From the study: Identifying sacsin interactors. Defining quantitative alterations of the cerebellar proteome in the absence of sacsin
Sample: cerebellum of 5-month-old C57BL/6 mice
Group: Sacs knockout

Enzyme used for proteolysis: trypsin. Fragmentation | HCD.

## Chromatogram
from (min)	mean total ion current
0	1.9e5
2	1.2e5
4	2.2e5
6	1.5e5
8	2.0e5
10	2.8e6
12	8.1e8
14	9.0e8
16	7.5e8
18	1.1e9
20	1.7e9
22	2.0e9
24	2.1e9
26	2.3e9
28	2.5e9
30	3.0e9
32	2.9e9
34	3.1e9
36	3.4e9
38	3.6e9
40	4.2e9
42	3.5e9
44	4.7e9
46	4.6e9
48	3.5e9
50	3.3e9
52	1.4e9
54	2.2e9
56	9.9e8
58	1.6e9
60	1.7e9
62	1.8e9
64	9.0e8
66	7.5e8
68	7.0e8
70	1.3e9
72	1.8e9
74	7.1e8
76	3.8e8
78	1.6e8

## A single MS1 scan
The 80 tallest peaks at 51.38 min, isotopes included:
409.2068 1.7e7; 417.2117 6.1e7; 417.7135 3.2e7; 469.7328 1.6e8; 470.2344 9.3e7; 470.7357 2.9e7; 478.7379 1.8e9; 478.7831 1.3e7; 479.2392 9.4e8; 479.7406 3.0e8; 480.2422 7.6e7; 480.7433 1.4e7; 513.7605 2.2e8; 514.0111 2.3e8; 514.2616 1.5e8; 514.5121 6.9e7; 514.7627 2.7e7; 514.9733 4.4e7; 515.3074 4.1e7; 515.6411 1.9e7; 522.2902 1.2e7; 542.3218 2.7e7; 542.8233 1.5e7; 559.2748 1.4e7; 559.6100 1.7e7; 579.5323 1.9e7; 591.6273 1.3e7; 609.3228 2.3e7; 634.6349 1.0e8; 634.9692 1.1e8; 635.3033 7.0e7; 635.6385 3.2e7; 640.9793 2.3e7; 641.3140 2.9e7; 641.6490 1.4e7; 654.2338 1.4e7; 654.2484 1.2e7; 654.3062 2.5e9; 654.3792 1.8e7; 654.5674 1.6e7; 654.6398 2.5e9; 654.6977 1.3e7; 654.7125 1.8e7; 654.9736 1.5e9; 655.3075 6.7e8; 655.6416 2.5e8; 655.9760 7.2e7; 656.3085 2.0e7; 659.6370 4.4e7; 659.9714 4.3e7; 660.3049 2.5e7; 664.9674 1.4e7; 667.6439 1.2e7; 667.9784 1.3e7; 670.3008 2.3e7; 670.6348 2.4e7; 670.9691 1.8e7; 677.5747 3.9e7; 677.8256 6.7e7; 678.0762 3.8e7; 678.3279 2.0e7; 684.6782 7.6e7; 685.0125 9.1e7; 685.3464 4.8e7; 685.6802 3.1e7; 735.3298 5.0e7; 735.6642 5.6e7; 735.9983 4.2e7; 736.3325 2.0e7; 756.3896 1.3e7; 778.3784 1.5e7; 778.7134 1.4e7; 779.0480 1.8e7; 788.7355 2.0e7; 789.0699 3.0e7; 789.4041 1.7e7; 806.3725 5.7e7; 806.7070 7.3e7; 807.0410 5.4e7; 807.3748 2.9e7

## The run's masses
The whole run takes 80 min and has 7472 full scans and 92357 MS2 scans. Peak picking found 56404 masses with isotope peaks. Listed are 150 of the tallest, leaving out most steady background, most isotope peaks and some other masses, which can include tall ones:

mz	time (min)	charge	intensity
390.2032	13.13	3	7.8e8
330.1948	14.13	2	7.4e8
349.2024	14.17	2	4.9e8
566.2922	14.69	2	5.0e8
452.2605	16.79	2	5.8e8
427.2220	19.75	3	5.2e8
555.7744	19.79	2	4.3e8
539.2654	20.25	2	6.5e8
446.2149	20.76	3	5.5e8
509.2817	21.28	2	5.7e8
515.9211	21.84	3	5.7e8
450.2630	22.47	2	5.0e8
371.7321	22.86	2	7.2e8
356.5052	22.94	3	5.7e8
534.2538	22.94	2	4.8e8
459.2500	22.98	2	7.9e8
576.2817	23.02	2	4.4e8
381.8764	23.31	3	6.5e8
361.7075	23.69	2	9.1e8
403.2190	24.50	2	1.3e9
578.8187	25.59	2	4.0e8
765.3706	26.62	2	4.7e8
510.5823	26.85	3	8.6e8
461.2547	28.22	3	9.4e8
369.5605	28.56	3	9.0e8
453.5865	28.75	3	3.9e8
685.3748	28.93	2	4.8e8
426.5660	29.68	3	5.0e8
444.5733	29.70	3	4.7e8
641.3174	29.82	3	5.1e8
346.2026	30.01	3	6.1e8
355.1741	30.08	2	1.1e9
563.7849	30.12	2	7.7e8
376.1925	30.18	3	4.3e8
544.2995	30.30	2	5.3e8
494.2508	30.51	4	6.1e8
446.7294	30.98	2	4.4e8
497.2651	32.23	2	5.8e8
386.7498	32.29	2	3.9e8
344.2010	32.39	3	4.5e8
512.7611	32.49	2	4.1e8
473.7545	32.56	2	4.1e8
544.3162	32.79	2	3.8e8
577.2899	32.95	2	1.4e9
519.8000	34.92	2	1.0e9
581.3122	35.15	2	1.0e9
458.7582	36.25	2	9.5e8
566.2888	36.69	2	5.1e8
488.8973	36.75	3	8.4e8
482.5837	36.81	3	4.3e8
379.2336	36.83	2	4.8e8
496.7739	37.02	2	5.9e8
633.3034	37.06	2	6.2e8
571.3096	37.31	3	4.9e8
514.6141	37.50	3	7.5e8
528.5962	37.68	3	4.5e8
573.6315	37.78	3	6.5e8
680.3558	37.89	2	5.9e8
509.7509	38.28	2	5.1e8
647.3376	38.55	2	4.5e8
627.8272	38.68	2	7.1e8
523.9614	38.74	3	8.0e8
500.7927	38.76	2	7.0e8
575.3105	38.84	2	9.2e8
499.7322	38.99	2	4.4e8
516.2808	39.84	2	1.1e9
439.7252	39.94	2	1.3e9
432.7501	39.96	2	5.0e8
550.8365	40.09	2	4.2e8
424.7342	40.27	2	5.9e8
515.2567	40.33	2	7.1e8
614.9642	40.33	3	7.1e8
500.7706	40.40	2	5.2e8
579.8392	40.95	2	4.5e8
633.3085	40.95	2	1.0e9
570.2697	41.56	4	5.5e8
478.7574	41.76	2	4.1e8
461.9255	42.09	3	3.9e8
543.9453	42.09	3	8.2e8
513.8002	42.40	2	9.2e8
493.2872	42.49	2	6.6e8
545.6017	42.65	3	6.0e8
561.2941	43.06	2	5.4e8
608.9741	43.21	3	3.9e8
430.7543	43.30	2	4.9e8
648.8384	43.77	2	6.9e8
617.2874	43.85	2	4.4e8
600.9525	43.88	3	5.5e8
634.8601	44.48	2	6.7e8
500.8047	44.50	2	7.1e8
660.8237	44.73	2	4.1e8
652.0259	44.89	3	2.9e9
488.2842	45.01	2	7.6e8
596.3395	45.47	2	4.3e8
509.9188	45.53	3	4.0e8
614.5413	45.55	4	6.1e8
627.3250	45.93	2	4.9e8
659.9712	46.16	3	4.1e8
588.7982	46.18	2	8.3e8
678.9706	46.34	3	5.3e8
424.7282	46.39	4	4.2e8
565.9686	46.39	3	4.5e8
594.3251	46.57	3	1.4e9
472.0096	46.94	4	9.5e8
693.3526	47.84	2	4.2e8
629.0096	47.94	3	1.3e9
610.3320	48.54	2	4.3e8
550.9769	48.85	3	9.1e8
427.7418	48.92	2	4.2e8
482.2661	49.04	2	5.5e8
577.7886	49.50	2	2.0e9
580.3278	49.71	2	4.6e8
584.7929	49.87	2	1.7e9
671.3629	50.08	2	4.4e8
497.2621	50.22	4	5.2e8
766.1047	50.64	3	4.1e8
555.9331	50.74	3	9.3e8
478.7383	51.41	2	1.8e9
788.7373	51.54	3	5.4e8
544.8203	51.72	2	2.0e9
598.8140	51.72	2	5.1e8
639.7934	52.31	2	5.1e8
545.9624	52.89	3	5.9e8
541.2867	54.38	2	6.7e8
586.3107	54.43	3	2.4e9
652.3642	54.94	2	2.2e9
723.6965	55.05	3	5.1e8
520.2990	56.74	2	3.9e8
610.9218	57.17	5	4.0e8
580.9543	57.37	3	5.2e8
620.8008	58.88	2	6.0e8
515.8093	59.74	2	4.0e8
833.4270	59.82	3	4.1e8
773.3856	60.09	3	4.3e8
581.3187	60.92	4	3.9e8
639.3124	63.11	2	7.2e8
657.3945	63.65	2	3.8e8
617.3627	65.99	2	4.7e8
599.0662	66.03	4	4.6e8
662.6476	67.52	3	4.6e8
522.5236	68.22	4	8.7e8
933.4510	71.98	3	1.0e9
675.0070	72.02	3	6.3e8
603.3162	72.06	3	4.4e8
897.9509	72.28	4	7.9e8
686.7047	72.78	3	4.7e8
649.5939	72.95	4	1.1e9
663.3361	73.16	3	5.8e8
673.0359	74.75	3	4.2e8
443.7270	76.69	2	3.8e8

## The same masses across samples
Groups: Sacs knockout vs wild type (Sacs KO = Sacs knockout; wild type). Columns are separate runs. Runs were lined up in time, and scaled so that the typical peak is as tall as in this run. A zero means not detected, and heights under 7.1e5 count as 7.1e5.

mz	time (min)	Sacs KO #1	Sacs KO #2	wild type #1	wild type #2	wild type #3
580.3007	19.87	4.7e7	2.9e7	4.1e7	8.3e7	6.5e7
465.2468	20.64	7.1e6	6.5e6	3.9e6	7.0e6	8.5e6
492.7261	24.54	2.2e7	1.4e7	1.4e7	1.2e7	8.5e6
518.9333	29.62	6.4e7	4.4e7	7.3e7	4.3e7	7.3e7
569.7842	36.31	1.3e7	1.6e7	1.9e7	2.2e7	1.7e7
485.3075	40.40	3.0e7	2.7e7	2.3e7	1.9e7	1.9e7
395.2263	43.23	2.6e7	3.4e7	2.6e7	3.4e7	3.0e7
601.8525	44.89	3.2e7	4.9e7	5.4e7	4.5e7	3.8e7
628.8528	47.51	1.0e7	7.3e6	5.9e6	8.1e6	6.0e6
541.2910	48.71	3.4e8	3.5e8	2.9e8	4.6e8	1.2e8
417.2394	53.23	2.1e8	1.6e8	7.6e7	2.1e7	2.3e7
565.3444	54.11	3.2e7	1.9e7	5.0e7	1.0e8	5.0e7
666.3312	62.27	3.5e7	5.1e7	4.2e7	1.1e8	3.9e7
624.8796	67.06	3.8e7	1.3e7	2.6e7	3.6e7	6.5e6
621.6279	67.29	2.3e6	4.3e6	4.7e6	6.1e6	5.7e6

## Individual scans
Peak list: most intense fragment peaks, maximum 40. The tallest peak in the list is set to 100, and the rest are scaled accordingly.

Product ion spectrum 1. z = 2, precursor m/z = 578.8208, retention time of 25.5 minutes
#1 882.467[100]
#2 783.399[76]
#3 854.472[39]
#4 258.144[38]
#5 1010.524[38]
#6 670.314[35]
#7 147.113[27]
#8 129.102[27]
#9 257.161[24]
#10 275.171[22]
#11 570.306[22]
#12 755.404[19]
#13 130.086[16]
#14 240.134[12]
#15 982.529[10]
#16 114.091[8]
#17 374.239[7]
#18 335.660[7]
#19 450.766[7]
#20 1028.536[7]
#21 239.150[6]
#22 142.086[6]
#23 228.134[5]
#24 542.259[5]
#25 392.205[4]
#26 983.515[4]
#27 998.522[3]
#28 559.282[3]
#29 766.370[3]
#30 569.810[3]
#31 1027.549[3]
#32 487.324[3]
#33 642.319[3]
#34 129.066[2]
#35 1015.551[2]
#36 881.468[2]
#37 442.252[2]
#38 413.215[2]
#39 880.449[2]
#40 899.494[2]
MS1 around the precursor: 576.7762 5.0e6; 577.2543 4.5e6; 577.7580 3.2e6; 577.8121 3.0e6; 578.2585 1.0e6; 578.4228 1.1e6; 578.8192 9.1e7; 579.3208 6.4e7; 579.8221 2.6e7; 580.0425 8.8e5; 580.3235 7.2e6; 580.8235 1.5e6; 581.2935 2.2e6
Annotation:
114.091	a1
129.102	y1-H2O
130.086	y1-NH3
142.086	b1
147.113	y1
228.134	internal-VQ
257.161	y2-H2O
258.144	y2-NH3
275.171	y2
335.660	b5 2+
374.239	y3
392.205	b6 2+
413.215	b3
442.252	y7-NH3 2+
450.766	y7 2+
487.324	y4
542.259	b4
569.810	precursor-H2O 2+
570.306	precursor-NH3 2+
642.319	a5
670.314	b5
755.404	a6
766.370	b6-NH3
783.399	b6
854.472	a7
882.467	b7
982.529	a8
998.522	y8-NH3
1010.524	b8
1015.551	y8
Sequences that fit:
  (+42.01)-VDREQLVQK - 99%
From: 14-3-3 protein gamma (Ywhag, P61982)

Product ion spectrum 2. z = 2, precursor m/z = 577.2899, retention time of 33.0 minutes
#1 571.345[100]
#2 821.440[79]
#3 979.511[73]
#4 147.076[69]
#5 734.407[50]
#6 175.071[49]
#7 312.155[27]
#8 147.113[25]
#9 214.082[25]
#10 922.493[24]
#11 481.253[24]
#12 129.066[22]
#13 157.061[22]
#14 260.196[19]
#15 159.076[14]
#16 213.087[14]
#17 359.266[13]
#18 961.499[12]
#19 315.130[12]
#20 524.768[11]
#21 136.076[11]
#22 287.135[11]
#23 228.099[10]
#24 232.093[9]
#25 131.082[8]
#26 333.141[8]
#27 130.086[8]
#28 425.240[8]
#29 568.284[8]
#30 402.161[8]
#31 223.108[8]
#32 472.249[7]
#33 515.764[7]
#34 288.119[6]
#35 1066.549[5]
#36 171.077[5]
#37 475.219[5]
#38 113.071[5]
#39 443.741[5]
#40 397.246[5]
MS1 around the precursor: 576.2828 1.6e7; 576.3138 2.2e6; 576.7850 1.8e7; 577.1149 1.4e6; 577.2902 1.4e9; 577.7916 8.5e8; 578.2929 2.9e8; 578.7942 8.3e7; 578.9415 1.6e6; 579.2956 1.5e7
Annotation:
130.086	y1-NH3
131.082	internal-GT-CO
136.076	imm(Y)
147.076	a2
147.113	y1
157.061	b2-H2O
159.076	internal-GT
175.071	b2
213.087	internal-PD
214.082	b3-H2O
232.093	b3
260.196	y2
312.155	internal-PDV
315.130	b4-H2O
333.141	b4
359.266	y3
402.161	b5-H2O
425.240	internal-PDVL
475.219	internal-YPDV
481.253	y9-H2O 2+
524.768	y10-H2O 2+
568.284	precursor-H2O 2+
571.345	y5
734.407	y6
821.440	y7
922.493	y8
961.499	y9-H2O
979.511	y9
1066.549	y10
Sequences that fit:
  SSGTSYPDVLK - 99%
From: Serine protease 1 (PRSS1, P00760, Bos taurus), a common contaminant

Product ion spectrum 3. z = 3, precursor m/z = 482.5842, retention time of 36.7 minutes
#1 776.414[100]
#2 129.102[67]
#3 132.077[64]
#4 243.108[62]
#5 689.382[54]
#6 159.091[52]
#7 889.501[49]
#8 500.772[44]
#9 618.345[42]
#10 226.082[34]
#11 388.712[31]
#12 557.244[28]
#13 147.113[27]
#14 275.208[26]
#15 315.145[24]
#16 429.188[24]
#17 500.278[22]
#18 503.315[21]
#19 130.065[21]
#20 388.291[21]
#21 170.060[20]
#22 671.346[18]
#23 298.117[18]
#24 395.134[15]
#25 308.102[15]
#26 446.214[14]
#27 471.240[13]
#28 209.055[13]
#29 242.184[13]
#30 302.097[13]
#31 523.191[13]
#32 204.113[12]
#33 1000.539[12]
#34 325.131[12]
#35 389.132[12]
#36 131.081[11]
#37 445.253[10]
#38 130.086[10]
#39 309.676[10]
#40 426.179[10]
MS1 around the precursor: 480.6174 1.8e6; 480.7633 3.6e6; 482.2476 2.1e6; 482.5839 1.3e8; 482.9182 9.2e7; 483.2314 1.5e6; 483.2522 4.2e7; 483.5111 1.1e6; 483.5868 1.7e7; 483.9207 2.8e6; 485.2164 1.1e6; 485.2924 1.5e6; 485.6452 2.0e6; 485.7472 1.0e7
Annotation:
129.102	y1-H2O
130.086	y1-NH3
147.113	y1
159.091	imm(W)
226.082	b2-NH3
242.184	internal-LK
243.108	b2
275.208	y2
302.097	internal-ADD
309.676	y5 2+
315.145	internal-QW
388.291	y3
388.712	y7 2+
389.132	internal-SADD
429.188	b3
445.253	y8 2+
500.278	y9-H2O 2+
500.772	y9-NH3 2+
503.315	y4
557.244	b4
618.345	y5
689.382	y6
776.414	y7
889.501	y8
1000.539	y9-NH3
Sequences that fit:
  NQWQLSADDLKK - 99%
From: 2',3'-cyclic-nucleotide 3'-phosphodiesterase (Cnp, P16330)

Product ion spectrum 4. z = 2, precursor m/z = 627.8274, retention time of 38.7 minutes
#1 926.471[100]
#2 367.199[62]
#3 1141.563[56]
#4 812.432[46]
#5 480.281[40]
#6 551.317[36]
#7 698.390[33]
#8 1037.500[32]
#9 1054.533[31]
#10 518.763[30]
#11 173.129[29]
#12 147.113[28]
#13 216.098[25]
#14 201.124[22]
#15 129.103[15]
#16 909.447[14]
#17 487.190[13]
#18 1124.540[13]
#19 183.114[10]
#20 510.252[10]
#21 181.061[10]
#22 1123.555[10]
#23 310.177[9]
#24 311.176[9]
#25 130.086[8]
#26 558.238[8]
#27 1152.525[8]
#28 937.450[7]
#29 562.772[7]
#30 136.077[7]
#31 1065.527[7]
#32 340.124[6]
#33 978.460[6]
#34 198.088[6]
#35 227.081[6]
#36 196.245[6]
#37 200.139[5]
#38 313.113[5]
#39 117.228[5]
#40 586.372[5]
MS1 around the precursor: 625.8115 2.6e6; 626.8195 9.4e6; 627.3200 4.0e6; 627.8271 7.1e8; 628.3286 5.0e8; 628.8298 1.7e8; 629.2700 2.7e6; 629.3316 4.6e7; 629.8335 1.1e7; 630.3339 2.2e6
Annotation:
129.103	y1-H2O
130.086	y1-NH3
136.077	imm(Y)
147.113	y1
173.129	a2
183.114	b2-H2O
198.088	internal-SQ-H2O
201.124	b2
216.098	internal-SQ
310.177	y2
311.176	b3-H2O
367.199	y3
480.281	y4
551.317	y5
562.772	y10-NH3 2+
698.390	y6
812.432	y7
909.447	y8-NH3
926.471	y8
1037.500	y9-NH3
1054.533	y9
1123.555	y10-H2O
1124.540	y10-NH3
1141.563	y10
Sequences that fit:
  LSQNNFALGYK - 99%
From: Non-selective voltage-gated ion channel VDAC3 (Vdac3, Q60931)

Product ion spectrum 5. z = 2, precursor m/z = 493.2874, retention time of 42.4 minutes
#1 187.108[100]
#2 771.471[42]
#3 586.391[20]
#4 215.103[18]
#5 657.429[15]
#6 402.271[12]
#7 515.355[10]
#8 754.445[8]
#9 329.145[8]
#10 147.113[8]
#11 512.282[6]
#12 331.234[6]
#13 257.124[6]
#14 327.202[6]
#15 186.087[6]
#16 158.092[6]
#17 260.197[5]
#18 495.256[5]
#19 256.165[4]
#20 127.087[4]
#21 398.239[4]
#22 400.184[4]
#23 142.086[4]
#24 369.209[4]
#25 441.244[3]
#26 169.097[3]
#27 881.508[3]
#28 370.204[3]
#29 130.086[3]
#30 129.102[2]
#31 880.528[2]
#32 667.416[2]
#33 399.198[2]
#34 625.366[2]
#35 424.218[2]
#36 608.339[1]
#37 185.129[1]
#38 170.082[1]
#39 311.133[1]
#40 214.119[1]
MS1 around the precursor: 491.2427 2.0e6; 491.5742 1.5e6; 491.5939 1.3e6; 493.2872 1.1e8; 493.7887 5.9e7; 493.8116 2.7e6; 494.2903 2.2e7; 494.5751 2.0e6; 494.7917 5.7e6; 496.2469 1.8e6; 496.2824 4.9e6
Annotation:
129.102	y1-H2O
130.086	y1-NH3
147.113	y1
158.092	internal-NA-CO
185.129	internal-AI
186.087	internal-NA
187.108	a2
214.119	internal-VN
215.103	b2
256.165	internal-AAI
257.124	internal-NAA
260.197	y2
311.133	b3-H2O
327.202	internal-AAIA
329.145	b3
331.234	y3
400.184	b4
402.271	y4
515.355	y5
586.391	y6
657.429	y7
754.445	y8-NH3
771.471	y8
Sequences that fit:
  DVNAAIAAIK - 99%
From: Tubulin alpha-4A chain (Tuba4a, P68368)

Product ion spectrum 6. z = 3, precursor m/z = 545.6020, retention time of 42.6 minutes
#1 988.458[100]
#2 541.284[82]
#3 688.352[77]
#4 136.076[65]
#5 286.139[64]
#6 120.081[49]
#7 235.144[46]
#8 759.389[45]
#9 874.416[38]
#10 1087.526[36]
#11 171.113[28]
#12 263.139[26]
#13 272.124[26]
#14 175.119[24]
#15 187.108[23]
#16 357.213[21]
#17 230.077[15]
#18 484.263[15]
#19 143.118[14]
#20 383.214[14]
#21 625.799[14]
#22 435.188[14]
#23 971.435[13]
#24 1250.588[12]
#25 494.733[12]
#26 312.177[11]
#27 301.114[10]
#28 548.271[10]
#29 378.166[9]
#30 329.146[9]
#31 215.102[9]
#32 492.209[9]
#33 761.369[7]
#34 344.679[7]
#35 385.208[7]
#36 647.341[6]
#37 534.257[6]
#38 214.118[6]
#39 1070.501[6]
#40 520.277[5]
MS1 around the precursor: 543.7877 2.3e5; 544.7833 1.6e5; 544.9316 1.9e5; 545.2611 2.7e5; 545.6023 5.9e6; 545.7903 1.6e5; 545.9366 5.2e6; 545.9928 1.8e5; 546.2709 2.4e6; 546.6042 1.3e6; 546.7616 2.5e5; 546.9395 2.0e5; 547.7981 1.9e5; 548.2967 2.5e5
Annotation:
120.081	imm(F)
136.076	imm(Y)
143.118	a2
171.113	b2
175.119	y1
187.108	internal-DV-CO
214.118	internal-VN
215.102	internal-DV
230.077	internal-ND
235.144	internal-VY-CO
263.139	internal-VY
272.124	internal-GDV
286.139	b3
301.114	internal-NDA
312.177	y2
329.146	internal-VND
344.679	y6 2+
357.213	a4
378.166	internal-DVY
383.214	y3
385.208	b4
435.188	internal-GDVY
484.263	y4
492.209	internal-YVND
494.733	y9 2+
520.277	a5
541.284	y5
548.271	b5
625.799	y11 2+
647.341	b6
688.352	y6
759.389	y7
874.416	y8
971.435	y9-NH3
988.458	y9
1070.501	y10-NH3
1087.526	y10
1250.588	y11
Sequences that fit:
  LGDVYVNDAFGTAHR - 99%
From: Phosphoglycerate kinase 1 (Pgk1, P09411) (or a close relative)

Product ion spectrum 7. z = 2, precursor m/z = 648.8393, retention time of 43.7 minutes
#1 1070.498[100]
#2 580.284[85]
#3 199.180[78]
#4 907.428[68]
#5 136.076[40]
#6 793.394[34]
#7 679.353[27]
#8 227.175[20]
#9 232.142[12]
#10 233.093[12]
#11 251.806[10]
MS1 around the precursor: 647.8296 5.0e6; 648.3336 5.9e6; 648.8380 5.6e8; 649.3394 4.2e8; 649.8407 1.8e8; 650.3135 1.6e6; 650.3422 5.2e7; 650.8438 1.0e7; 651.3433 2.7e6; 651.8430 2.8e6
Annotation:
136.076	imm(Y)
199.180	a2
227.175	b2
232.142	y2
580.284	y5
679.353	y6
793.394	y7
907.428	y8
1070.498	y9
Sequences that fit:
  LLYNNVSNFGR - 99%
From: Clathrin heavy chain 1 (Cltc, Q68FD5)

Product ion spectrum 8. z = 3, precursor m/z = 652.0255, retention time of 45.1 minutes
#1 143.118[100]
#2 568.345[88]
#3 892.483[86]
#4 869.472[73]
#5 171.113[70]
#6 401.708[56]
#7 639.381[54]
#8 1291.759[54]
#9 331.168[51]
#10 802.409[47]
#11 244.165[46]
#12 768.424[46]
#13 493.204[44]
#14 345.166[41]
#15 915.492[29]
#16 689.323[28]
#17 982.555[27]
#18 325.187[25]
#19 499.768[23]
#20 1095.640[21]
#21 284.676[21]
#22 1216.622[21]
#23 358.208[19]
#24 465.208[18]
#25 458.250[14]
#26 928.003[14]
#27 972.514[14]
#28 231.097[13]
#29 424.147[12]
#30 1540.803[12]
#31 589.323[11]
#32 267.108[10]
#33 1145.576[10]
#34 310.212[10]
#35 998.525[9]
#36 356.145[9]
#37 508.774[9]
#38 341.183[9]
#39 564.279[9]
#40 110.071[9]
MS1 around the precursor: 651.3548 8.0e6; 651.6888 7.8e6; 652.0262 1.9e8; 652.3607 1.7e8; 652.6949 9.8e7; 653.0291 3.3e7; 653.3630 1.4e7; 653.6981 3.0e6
Annotation:
110.071	imm(H)
143.118	a2
171.113	b2
231.097	internal-TE
244.165	y2
267.108	internal-EH
284.676	y5 2+
310.212	internal-PVL
325.187	internal-PLN
341.183	y3-NH3
356.145	internal-PEE
358.208	y3
493.204	internal-PEEH
568.345	y5
639.381	y6
689.323	internal-PEEHPV
768.424	y7
869.472	y8
892.483	y16 2+
928.003	y17 2+
972.514	b9
982.555	y9
1095.640	y10
1291.759	y12
Sequences that fit:
  VAPEEHPVLLTEAPLNPK - 90%
  VAPDEHPILLTEAPLNPK - 5%
More than one peptide fits the precursor and some of the fragments.
From: Actin, cytoplasmic 2 (Actg1, P63260) (or a close relative)

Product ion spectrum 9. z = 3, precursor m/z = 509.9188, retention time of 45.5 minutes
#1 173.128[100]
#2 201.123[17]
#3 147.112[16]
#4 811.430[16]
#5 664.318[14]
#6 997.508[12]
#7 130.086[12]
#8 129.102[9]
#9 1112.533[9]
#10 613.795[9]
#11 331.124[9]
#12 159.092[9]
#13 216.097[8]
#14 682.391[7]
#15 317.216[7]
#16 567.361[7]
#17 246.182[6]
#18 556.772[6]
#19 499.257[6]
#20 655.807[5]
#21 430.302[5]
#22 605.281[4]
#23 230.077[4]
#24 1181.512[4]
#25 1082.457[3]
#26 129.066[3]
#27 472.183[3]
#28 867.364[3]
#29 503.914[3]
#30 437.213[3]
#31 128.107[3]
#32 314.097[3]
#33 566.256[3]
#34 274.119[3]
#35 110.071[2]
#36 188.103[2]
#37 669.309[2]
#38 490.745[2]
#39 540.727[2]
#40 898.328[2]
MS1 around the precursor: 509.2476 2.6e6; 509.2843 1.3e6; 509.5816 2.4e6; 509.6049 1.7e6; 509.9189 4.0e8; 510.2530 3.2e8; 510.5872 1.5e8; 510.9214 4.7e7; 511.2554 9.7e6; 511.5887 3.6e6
Annotation:
110.071	imm(H)
129.102	y1-H2O
130.086	y1-NH3
147.112	y1
159.092	imm(W)
173.128	a2
188.103	internal-TN-CO
201.123	b2
216.097	internal-TN
230.077	internal-ND
246.182	y2
317.216	y3
331.124	internal-TND
430.302	y4
437.213	internal-DHLA
490.745	y8-NH3 2+
499.257	y8 2+
503.914	precursor-H2O 3+
540.727	b9-H2O 2+
556.772	y9 2+
567.361	y5
605.281	y10-NH3 2+
613.795	y10 2+
655.807	y11-NH3 2+
664.318	y11 2+
682.391	y6
811.430	y7
997.508	y8
1112.533	y9
Sequences that fit:
  SLTNDWEDHLAVK - 99%
From: Heat shock protein HSP 90-beta (Hsp90ab1, P11499) (or a close relative)

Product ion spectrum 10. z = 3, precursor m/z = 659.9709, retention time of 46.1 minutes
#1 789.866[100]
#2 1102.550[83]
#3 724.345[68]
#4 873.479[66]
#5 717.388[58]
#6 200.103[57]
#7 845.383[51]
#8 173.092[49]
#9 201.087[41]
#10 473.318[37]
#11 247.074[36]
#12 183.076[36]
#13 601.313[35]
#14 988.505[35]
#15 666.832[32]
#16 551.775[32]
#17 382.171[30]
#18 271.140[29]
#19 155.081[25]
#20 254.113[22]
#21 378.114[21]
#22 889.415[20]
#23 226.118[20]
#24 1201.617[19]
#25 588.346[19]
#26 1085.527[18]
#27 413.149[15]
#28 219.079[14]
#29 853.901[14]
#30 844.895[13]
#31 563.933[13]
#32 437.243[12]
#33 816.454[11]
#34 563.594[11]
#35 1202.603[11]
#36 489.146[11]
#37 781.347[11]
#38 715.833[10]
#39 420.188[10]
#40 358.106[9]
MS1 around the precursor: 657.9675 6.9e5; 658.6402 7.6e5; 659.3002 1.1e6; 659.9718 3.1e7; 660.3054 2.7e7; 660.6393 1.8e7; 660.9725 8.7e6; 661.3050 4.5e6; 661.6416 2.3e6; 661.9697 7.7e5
Annotation:
173.092	a2
183.076	b2-H2O
200.103	internal-AQ
201.087	b2
219.079	internal-MD-CO
247.074	internal-MD
254.113	b3-H2O
271.140	internal-AAQ
378.114	internal-MDM
382.171	b4-H2O
437.243	y8 2+
473.318	y4
551.775	y10 2+
588.346	y5
601.313	y11 2+
666.832	y12 2+
715.833	y13-NH3 2+
717.388	y6
724.345	y13 2+
781.347	y14-NH3 2+
789.866	y14 2+
816.454	y7
844.895	y15-H2O 2+
845.383	y15-NH3 2+
853.901	y15 2+
873.479	y8
889.415	y16 2+
988.505	y9
1085.527	y10-NH3
1102.550	y10
1201.617	y11
Sequences that fit:
  EAAQMDMVNDGVEDLRGK - 99%
From: Glutathione S-transferase P 1 (Gstp1, P19157)

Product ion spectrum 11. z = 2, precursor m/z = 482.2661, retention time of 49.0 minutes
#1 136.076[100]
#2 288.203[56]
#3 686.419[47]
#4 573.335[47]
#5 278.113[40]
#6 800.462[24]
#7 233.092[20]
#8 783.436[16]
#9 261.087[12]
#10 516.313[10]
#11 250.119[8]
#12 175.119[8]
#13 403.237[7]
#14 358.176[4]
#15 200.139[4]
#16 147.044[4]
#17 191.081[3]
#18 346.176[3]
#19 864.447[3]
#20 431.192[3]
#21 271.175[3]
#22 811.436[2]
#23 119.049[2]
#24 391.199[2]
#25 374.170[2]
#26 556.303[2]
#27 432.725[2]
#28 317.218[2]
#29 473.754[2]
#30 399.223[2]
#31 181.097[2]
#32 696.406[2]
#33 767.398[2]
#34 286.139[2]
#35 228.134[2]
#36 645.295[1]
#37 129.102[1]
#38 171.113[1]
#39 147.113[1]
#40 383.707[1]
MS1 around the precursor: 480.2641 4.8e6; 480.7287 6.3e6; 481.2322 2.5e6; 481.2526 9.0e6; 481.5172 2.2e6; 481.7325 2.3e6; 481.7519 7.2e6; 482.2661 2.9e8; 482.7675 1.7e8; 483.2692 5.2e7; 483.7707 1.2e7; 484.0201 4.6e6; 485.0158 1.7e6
Annotation:
136.076	imm(Y)
171.113	internal-LG
175.119	y1
200.139	internal-NL-CO
228.134	internal-NL
250.119	a2
261.087	b2-NH3
271.175	y2-NH3
278.113	b2
286.139	internal-GLD
288.203	y2
374.170	b3-NH3
391.199	b3
399.223	internal-LGLD
431.192	b4-NH3
473.754	precursor-NH3 2+
516.313	y4
556.303	y5-NH3
573.335	y5
686.419	y6
783.436	y7-NH3
800.462	y7
Sequences that fit:
  YNLGLDLR - 99%
From: Glutamate dehydrogenase 1, mitochondrial (Glud1, P26443) (or a close relative)

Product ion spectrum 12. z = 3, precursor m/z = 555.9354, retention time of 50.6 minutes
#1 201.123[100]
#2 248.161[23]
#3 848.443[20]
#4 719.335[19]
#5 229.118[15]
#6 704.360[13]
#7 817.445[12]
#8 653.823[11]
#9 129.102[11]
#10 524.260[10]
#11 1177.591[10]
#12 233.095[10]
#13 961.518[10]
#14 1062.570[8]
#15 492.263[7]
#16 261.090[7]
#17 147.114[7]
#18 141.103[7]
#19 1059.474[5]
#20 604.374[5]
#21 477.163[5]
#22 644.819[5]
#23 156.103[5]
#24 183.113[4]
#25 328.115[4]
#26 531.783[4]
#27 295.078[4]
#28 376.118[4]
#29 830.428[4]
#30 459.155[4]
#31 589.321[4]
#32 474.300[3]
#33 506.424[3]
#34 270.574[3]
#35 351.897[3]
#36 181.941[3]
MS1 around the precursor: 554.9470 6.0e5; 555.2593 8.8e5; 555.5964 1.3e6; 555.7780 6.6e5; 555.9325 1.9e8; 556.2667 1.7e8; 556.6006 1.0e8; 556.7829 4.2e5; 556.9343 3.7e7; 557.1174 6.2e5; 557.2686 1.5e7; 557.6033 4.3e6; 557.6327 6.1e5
Annotation:
129.102	y1-H2O
147.114	y1
201.123	a2
229.118	b2
233.095	internal-ME-CO
248.161	y2
261.090	internal-ME
376.118	internal-MED
477.163	internal-MEDT
531.783	y9 2+
604.374	y5
644.819	y11-H2O 2+
653.823	y11 2+
719.335	y12 2+
830.428	y7-H2O
848.443	y7
961.518	y8
1062.570	y9
1177.591	y10
Sequences that fit:
  DIMEDTIEDKLDTK - 99%
From: Syntaxin-binding protein 1 (Stxbp1, O08599)

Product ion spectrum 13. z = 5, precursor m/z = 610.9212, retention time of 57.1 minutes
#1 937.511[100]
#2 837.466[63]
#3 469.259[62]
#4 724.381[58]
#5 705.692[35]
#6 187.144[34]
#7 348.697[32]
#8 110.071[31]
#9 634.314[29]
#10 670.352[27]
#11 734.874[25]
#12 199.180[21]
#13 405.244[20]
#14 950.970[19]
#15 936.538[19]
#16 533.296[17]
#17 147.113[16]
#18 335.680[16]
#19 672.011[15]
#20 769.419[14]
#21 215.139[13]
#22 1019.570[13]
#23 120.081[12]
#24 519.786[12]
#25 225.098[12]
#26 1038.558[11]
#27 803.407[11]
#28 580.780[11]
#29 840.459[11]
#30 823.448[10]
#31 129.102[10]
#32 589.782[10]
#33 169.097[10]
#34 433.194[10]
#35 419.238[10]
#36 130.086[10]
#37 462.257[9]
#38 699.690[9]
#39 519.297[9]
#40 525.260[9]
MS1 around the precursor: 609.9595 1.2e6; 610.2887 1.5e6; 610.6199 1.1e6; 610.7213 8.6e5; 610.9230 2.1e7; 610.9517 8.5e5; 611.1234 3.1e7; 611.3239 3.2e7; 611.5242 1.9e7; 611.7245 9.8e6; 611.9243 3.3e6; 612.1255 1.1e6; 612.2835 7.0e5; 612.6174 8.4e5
Annotation:
110.071	imm(H)
120.081	imm(F)
129.102	y1-H2O
130.086	y1-NH3
147.113	y1
169.097	internal-PA
187.144	internal-TL-CO
199.180	a2
215.139	internal-TL
225.098	internal-SH
335.680	y6 2+
419.238	b7 2+
433.194	internal-ASHH
462.257	y4
469.259	y9 2+
519.297	b9 2+
519.786	y10 2+
533.296	y5
634.314	y18 3+
670.352	y6
672.011	y19 3+
705.692	y20 3+
724.381	b6
734.874	y14 2+
769.419	y7
803.407	y15 2+
837.466	b7
840.459	y8
936.538	b8
937.511	y9
950.970	y18 2+
1019.570	b9-H2O
1038.558	y10
Sequences that fit:
  LLSHC(+57.02)LLVTLASHHPADFTPAVHASLDK - 99%
From: Hemoglobin subunit alpha (Hba, P01942) (or a close relative)

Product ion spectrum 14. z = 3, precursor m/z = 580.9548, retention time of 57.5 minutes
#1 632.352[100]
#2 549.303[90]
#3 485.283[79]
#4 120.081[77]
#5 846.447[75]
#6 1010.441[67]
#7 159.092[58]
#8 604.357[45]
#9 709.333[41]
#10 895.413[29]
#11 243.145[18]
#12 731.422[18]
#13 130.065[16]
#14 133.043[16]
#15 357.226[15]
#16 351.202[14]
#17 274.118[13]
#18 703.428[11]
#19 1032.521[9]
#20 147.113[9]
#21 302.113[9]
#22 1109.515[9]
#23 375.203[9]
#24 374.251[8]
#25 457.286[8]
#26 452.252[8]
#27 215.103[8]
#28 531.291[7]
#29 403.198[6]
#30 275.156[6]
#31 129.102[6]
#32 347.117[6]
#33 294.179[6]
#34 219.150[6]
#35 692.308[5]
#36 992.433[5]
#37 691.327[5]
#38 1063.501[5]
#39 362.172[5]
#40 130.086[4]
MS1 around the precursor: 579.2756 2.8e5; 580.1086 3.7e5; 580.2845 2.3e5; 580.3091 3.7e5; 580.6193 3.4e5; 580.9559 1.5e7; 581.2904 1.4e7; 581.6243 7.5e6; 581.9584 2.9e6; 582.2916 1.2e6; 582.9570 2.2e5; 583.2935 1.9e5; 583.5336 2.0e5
Annotation:
120.081	imm(F)
129.102	y1-H2O
130.086	y1-NH3
133.043	imm(C(cam))
147.113	y1
159.092	imm(W)
215.103	internal-VD
243.145	b4 2+
274.118	internal-DW-CO
275.156	y5 2+
294.179	y2
302.113	internal-DW
347.117	internal-WC(+57.02)
351.202	y3
357.226	b3
362.172	internal-FVD
375.203	internal-QFV
403.198	internal-PTGF
452.252	y4
457.286	a4
485.283	b4
531.291	y5-H2O
549.303	y5
604.357	a5
632.352	b5
691.327	y6-H2O
692.308	y6-NH3
703.428	a6
709.333	y6
731.422	b6
846.447	b7
895.413	y7
992.433	y8-H2O
1010.441	y8
1032.521	b8
1109.515	y9
Sequences that fit:
  RSIQFVDWC(+57.02)PTGFK - 99%
From: Tubulin alpha-1B chain (Tuba1b, P05213) (or a close relative)

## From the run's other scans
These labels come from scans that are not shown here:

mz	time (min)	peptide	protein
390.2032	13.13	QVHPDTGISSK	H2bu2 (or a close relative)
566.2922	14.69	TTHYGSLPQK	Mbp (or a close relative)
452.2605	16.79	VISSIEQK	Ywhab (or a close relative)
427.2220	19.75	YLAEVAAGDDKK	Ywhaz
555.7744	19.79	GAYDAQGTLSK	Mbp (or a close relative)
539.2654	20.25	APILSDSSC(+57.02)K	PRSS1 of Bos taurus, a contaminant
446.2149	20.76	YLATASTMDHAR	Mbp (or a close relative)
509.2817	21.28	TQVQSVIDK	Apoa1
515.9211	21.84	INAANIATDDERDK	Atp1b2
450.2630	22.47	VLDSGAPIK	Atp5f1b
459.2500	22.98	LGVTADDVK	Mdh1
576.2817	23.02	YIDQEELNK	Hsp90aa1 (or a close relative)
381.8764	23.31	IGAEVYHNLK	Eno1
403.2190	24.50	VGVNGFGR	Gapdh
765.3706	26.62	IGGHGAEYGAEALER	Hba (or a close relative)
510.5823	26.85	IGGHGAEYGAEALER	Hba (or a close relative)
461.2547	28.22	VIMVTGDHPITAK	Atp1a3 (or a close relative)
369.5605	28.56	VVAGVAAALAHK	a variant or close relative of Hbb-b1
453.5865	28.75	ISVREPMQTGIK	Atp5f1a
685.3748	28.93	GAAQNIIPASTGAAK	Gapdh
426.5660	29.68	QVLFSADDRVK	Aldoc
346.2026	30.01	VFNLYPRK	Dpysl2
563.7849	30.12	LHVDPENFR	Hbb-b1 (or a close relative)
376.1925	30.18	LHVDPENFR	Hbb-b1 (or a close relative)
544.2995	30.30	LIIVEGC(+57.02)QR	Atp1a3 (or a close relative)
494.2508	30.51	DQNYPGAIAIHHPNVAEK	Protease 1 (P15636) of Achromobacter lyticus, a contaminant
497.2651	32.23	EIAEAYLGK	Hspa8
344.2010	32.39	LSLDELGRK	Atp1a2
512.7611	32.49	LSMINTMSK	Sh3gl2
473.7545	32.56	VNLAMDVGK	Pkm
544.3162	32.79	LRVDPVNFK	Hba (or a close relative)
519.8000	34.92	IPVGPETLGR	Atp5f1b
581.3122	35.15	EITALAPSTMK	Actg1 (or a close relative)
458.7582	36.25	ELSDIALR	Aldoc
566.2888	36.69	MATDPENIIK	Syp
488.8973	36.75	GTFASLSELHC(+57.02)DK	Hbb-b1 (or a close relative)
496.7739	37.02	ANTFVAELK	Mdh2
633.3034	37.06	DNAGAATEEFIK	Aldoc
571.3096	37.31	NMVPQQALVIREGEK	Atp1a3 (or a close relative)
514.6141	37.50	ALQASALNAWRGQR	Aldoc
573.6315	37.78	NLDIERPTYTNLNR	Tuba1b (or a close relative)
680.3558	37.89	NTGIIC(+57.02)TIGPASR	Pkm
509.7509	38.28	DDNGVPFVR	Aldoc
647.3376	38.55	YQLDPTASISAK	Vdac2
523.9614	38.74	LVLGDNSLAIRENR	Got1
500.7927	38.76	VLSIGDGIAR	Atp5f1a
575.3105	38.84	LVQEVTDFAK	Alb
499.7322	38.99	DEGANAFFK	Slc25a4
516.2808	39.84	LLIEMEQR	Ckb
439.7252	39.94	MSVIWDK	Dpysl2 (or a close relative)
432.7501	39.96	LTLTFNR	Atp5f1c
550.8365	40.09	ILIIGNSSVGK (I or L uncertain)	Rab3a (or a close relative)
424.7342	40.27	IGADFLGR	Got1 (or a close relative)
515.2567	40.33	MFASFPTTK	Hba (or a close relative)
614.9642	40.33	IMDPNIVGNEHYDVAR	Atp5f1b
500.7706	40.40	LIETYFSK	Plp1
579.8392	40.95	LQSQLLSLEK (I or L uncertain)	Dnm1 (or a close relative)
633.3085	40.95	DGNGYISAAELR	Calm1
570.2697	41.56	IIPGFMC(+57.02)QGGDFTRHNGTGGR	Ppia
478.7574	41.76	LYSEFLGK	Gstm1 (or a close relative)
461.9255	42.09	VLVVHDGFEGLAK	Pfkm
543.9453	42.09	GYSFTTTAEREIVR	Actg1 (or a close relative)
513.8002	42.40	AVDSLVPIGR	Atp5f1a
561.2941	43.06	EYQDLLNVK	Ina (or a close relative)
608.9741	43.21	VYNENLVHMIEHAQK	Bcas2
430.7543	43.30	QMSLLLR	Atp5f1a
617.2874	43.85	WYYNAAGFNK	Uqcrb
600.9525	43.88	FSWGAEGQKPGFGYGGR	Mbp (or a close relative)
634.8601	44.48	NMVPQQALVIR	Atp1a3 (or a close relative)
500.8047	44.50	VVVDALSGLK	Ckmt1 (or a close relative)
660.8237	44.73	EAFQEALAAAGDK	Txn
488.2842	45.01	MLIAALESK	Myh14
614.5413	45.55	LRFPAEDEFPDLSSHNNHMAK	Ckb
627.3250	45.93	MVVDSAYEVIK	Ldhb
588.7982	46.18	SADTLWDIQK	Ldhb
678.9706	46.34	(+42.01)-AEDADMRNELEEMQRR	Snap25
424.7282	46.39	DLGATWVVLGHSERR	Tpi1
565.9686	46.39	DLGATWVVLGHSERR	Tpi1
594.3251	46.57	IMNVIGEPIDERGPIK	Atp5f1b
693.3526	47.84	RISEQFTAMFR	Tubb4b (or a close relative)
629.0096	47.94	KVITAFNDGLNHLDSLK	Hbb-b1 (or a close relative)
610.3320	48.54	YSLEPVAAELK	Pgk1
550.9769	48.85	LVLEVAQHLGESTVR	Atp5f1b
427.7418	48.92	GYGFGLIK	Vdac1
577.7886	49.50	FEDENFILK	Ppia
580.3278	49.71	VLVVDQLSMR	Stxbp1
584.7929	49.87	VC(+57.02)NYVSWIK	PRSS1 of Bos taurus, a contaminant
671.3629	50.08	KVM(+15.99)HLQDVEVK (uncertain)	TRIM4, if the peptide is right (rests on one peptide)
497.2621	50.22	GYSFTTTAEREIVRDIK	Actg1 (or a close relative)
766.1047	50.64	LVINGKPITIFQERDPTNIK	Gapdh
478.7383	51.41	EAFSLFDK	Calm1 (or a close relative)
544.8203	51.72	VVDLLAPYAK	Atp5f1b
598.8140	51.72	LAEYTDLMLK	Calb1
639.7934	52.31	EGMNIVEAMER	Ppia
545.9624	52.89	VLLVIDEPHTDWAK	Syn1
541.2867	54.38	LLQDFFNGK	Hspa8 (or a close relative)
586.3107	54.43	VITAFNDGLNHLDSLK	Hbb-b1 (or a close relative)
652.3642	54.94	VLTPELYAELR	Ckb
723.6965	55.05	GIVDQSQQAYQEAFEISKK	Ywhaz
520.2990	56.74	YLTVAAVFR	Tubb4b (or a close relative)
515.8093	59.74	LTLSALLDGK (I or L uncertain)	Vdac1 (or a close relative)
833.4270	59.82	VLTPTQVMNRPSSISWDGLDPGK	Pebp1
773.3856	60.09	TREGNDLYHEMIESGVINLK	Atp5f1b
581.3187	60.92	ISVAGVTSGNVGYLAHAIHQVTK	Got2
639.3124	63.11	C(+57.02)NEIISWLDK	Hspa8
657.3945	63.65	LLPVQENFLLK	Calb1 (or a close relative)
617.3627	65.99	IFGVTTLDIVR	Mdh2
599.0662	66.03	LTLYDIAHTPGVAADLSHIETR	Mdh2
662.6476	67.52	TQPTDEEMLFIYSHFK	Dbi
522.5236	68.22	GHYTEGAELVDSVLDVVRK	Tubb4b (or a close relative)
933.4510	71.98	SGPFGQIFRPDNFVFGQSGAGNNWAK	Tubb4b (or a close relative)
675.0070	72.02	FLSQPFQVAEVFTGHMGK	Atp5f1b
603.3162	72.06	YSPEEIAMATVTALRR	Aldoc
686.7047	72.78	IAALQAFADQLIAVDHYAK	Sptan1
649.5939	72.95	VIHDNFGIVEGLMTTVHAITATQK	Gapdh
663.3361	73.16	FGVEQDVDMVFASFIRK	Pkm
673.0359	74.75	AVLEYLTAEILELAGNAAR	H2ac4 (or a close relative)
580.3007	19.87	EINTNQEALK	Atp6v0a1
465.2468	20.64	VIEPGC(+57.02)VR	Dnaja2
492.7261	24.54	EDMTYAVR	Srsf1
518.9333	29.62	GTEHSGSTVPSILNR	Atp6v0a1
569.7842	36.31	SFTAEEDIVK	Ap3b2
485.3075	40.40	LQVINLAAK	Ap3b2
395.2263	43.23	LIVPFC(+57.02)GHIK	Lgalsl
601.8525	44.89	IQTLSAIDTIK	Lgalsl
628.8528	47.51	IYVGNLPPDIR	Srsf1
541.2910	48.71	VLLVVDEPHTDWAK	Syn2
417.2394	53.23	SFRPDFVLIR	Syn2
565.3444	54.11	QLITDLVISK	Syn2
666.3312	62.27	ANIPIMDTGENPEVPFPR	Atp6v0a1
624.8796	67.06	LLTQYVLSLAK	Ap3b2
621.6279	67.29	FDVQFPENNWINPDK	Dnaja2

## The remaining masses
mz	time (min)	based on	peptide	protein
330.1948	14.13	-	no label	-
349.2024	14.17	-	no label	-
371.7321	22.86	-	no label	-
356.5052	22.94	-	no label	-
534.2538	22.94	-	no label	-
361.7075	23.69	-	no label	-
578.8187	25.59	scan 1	(+42.01)-VDREQLVQK	Ywhag
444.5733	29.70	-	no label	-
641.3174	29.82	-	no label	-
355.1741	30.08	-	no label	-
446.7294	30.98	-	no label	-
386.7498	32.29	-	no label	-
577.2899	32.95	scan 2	SSGTSYPDVLK	PRSS1 of Bos taurus, a contaminant
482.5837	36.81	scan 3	NQWQLSADDLKK	Cnp
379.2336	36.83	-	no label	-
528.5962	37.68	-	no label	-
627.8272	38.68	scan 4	LSQNNFALGYK	Vdac3
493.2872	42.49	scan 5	DVNAAIAAIK	Tuba4a
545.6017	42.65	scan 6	LGDVYVNDAFGTAHR	Pgk1 (or a close relative)
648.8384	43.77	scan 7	LLYNNVSNFGR	Cltc
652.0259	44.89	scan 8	VAPEEHPVLLTEAPLNPK	Actg1 (or a close relative)
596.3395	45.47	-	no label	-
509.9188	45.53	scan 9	SLTNDWEDHLAVK	Hsp90ab1 (or a close relative)
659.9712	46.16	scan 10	EAAQMDMVNDGVEDLRGK	Gstp1
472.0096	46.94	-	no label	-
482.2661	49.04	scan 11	YNLGLDLR	Glud1 (or a close relative)
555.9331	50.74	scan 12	DIMEDTIEDKLDTK	Stxbp1
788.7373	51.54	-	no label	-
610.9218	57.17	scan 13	LLSHC(+57.02)LLVTLASHHPADFTPAVHASLDK	Hba (or a close relative)
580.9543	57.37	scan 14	RSIQFVDWC(+57.02)PTGFK	Tuba1b (or a close relative)
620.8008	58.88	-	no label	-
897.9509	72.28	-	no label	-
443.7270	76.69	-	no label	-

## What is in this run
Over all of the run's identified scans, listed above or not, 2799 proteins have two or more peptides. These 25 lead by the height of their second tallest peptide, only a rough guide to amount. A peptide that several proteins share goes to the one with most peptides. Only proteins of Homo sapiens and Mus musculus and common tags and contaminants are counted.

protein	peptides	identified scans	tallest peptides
Serine protease 1 (PRSS1, P00760, Bos taurus), a common contaminant	28	215	2.5e9 1.7e9 1.4e9
Hemoglobin subunit beta-1 (Hbb-b1, P02088)	47	244	2.4e9 1.5e9 1.3e9
ATP synthase F(1) complex catalytic subunit beta, mitochondrial (Atp5f1b, P56480)	56	256	2.0e9 1.4e9 1.0e9
Creatine kinase B-type (Ckb, Q04447)	48	280	2.2e9 1.1e9 6.1e8
Glyceraldehyde-3-phosphate dehydrogenase (Gapdh, P16858)	34	149	1.3e9 1.1e9 4.8e8
Isoform 4 of Myelin basic protein (Mbp, P04370-4)	38	140	2.6e9 1.1e9 5.5e8
Tubulin beta-4B chain (Tubb4b, P68372)	59	421	1.9e9 1.0e9 8.7e8
Actin, cytoplasmic 2 (Actg1, P63260) (or a close relative)	71	194	2.9e9 1.0e9 1.0e9
Calmodulin-1 (Calm1, P0DP26)	12	33	1.8e9 1.0e9 1.4e8
Dihydropyrimidinase-related protein 2 (Dpysl2, O08553)	48	241	1.3e9 8.8e8 6.8e8
Fructose-bisphosphate aldolase C (Aldoc, P05063)	52	98	9.5e8 7.5e8 6.2e8
Hemoglobin subunit alpha (Hba, P01942)	43	201	8.6e8 7.1e8 4.0e8
ATP synthase F(1) complex subunit alpha, mitochondrial (Atp5f1a, Q03265)	69	189	9.2e8 7.0e8 4.9e8
Sodium/potassium-transporting ATPase subunit alpha-3 (Atp1a3, Q6PIC6)	90	253	9.4e8 6.7e8 5.3e8
Heat shock cognate 71 kDa protein (Hspa8, P63017)	49	108	7.2e8 6.7e8 5.8e8
Tubulin alpha-1B chain (Tuba1b, P05213) (or a close relative)	65	269	1.7e9 6.5e8 5.2e8
Protease 1 (P15636, Achromobacter lyticus), a common contaminant	28	105	1.2e9 6.1e8 2.1e8
Dynamin-1 (Dnm1, P39053)	67	151	6.2e8 5.9e8 4.5e8
Synapsin-1 (Syn1, O88935)	33	98	1.1e9 5.9e8 2.2e8
Aspartate aminotransferase, cytoplasmic (Got1, P05201)	38	65	8.0e8 5.9e8 2.5e8
Pyruvate kinase PKM (Pkm, P52480)	65	173	5.9e8 5.8e8 4.1e8
Peptidyl-prolyl cis-trans isomerase A (Ppia, P17742)	27	125	2.0e9 5.5e8 5.1e8
14-3-3 protein zeta/delta (Ywhaz, P63101)	24	54	5.2e8 5.1e8 3.2e8
L-lactate dehydrogenase B chain (Ldhb, P16125)	18	88	8.3e8 4.9e8 1.9e8
Malate dehydrogenase, mitochondrial (Mdh2, P08249)	38	98	5.9e8 4.7e8 4.6e8

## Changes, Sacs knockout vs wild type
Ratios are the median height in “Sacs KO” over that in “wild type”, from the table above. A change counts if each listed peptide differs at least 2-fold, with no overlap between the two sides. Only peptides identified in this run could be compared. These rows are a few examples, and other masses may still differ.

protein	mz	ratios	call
Serine/arginine-rich splicing factor 1 (Srsf1, Q6PDM2)	492.7261, 628.8528	1.5, 1.4	no clear change
Synapsin-2 (Syn2, Q64332)	541.2910, 417.2394, 565.3444	1.2, 8, 0.51	no clear change
AP-3 complex subunit beta-2 (Ap3b2, Q9JME5)	624.8796, 485.3075, 569.7842	0.98, 1.5, 0.76	no clear change
Galectin-related protein (Lgalsl, Q8VED9)	601.8525, 395.2263	0.9, 1	no clear change
DnaJ homolog subfamily A member 2 (Dnaja2, Q9QYJ0)	465.2468, 621.6279	0.97, 0.58	no clear change
V-type proton ATPase 116 kDa subunit a 1 (Atp6v0a1, Q9Z1G4)	518.9333, 580.3007, 666.3312	0.74, 0.58, 1	no clear change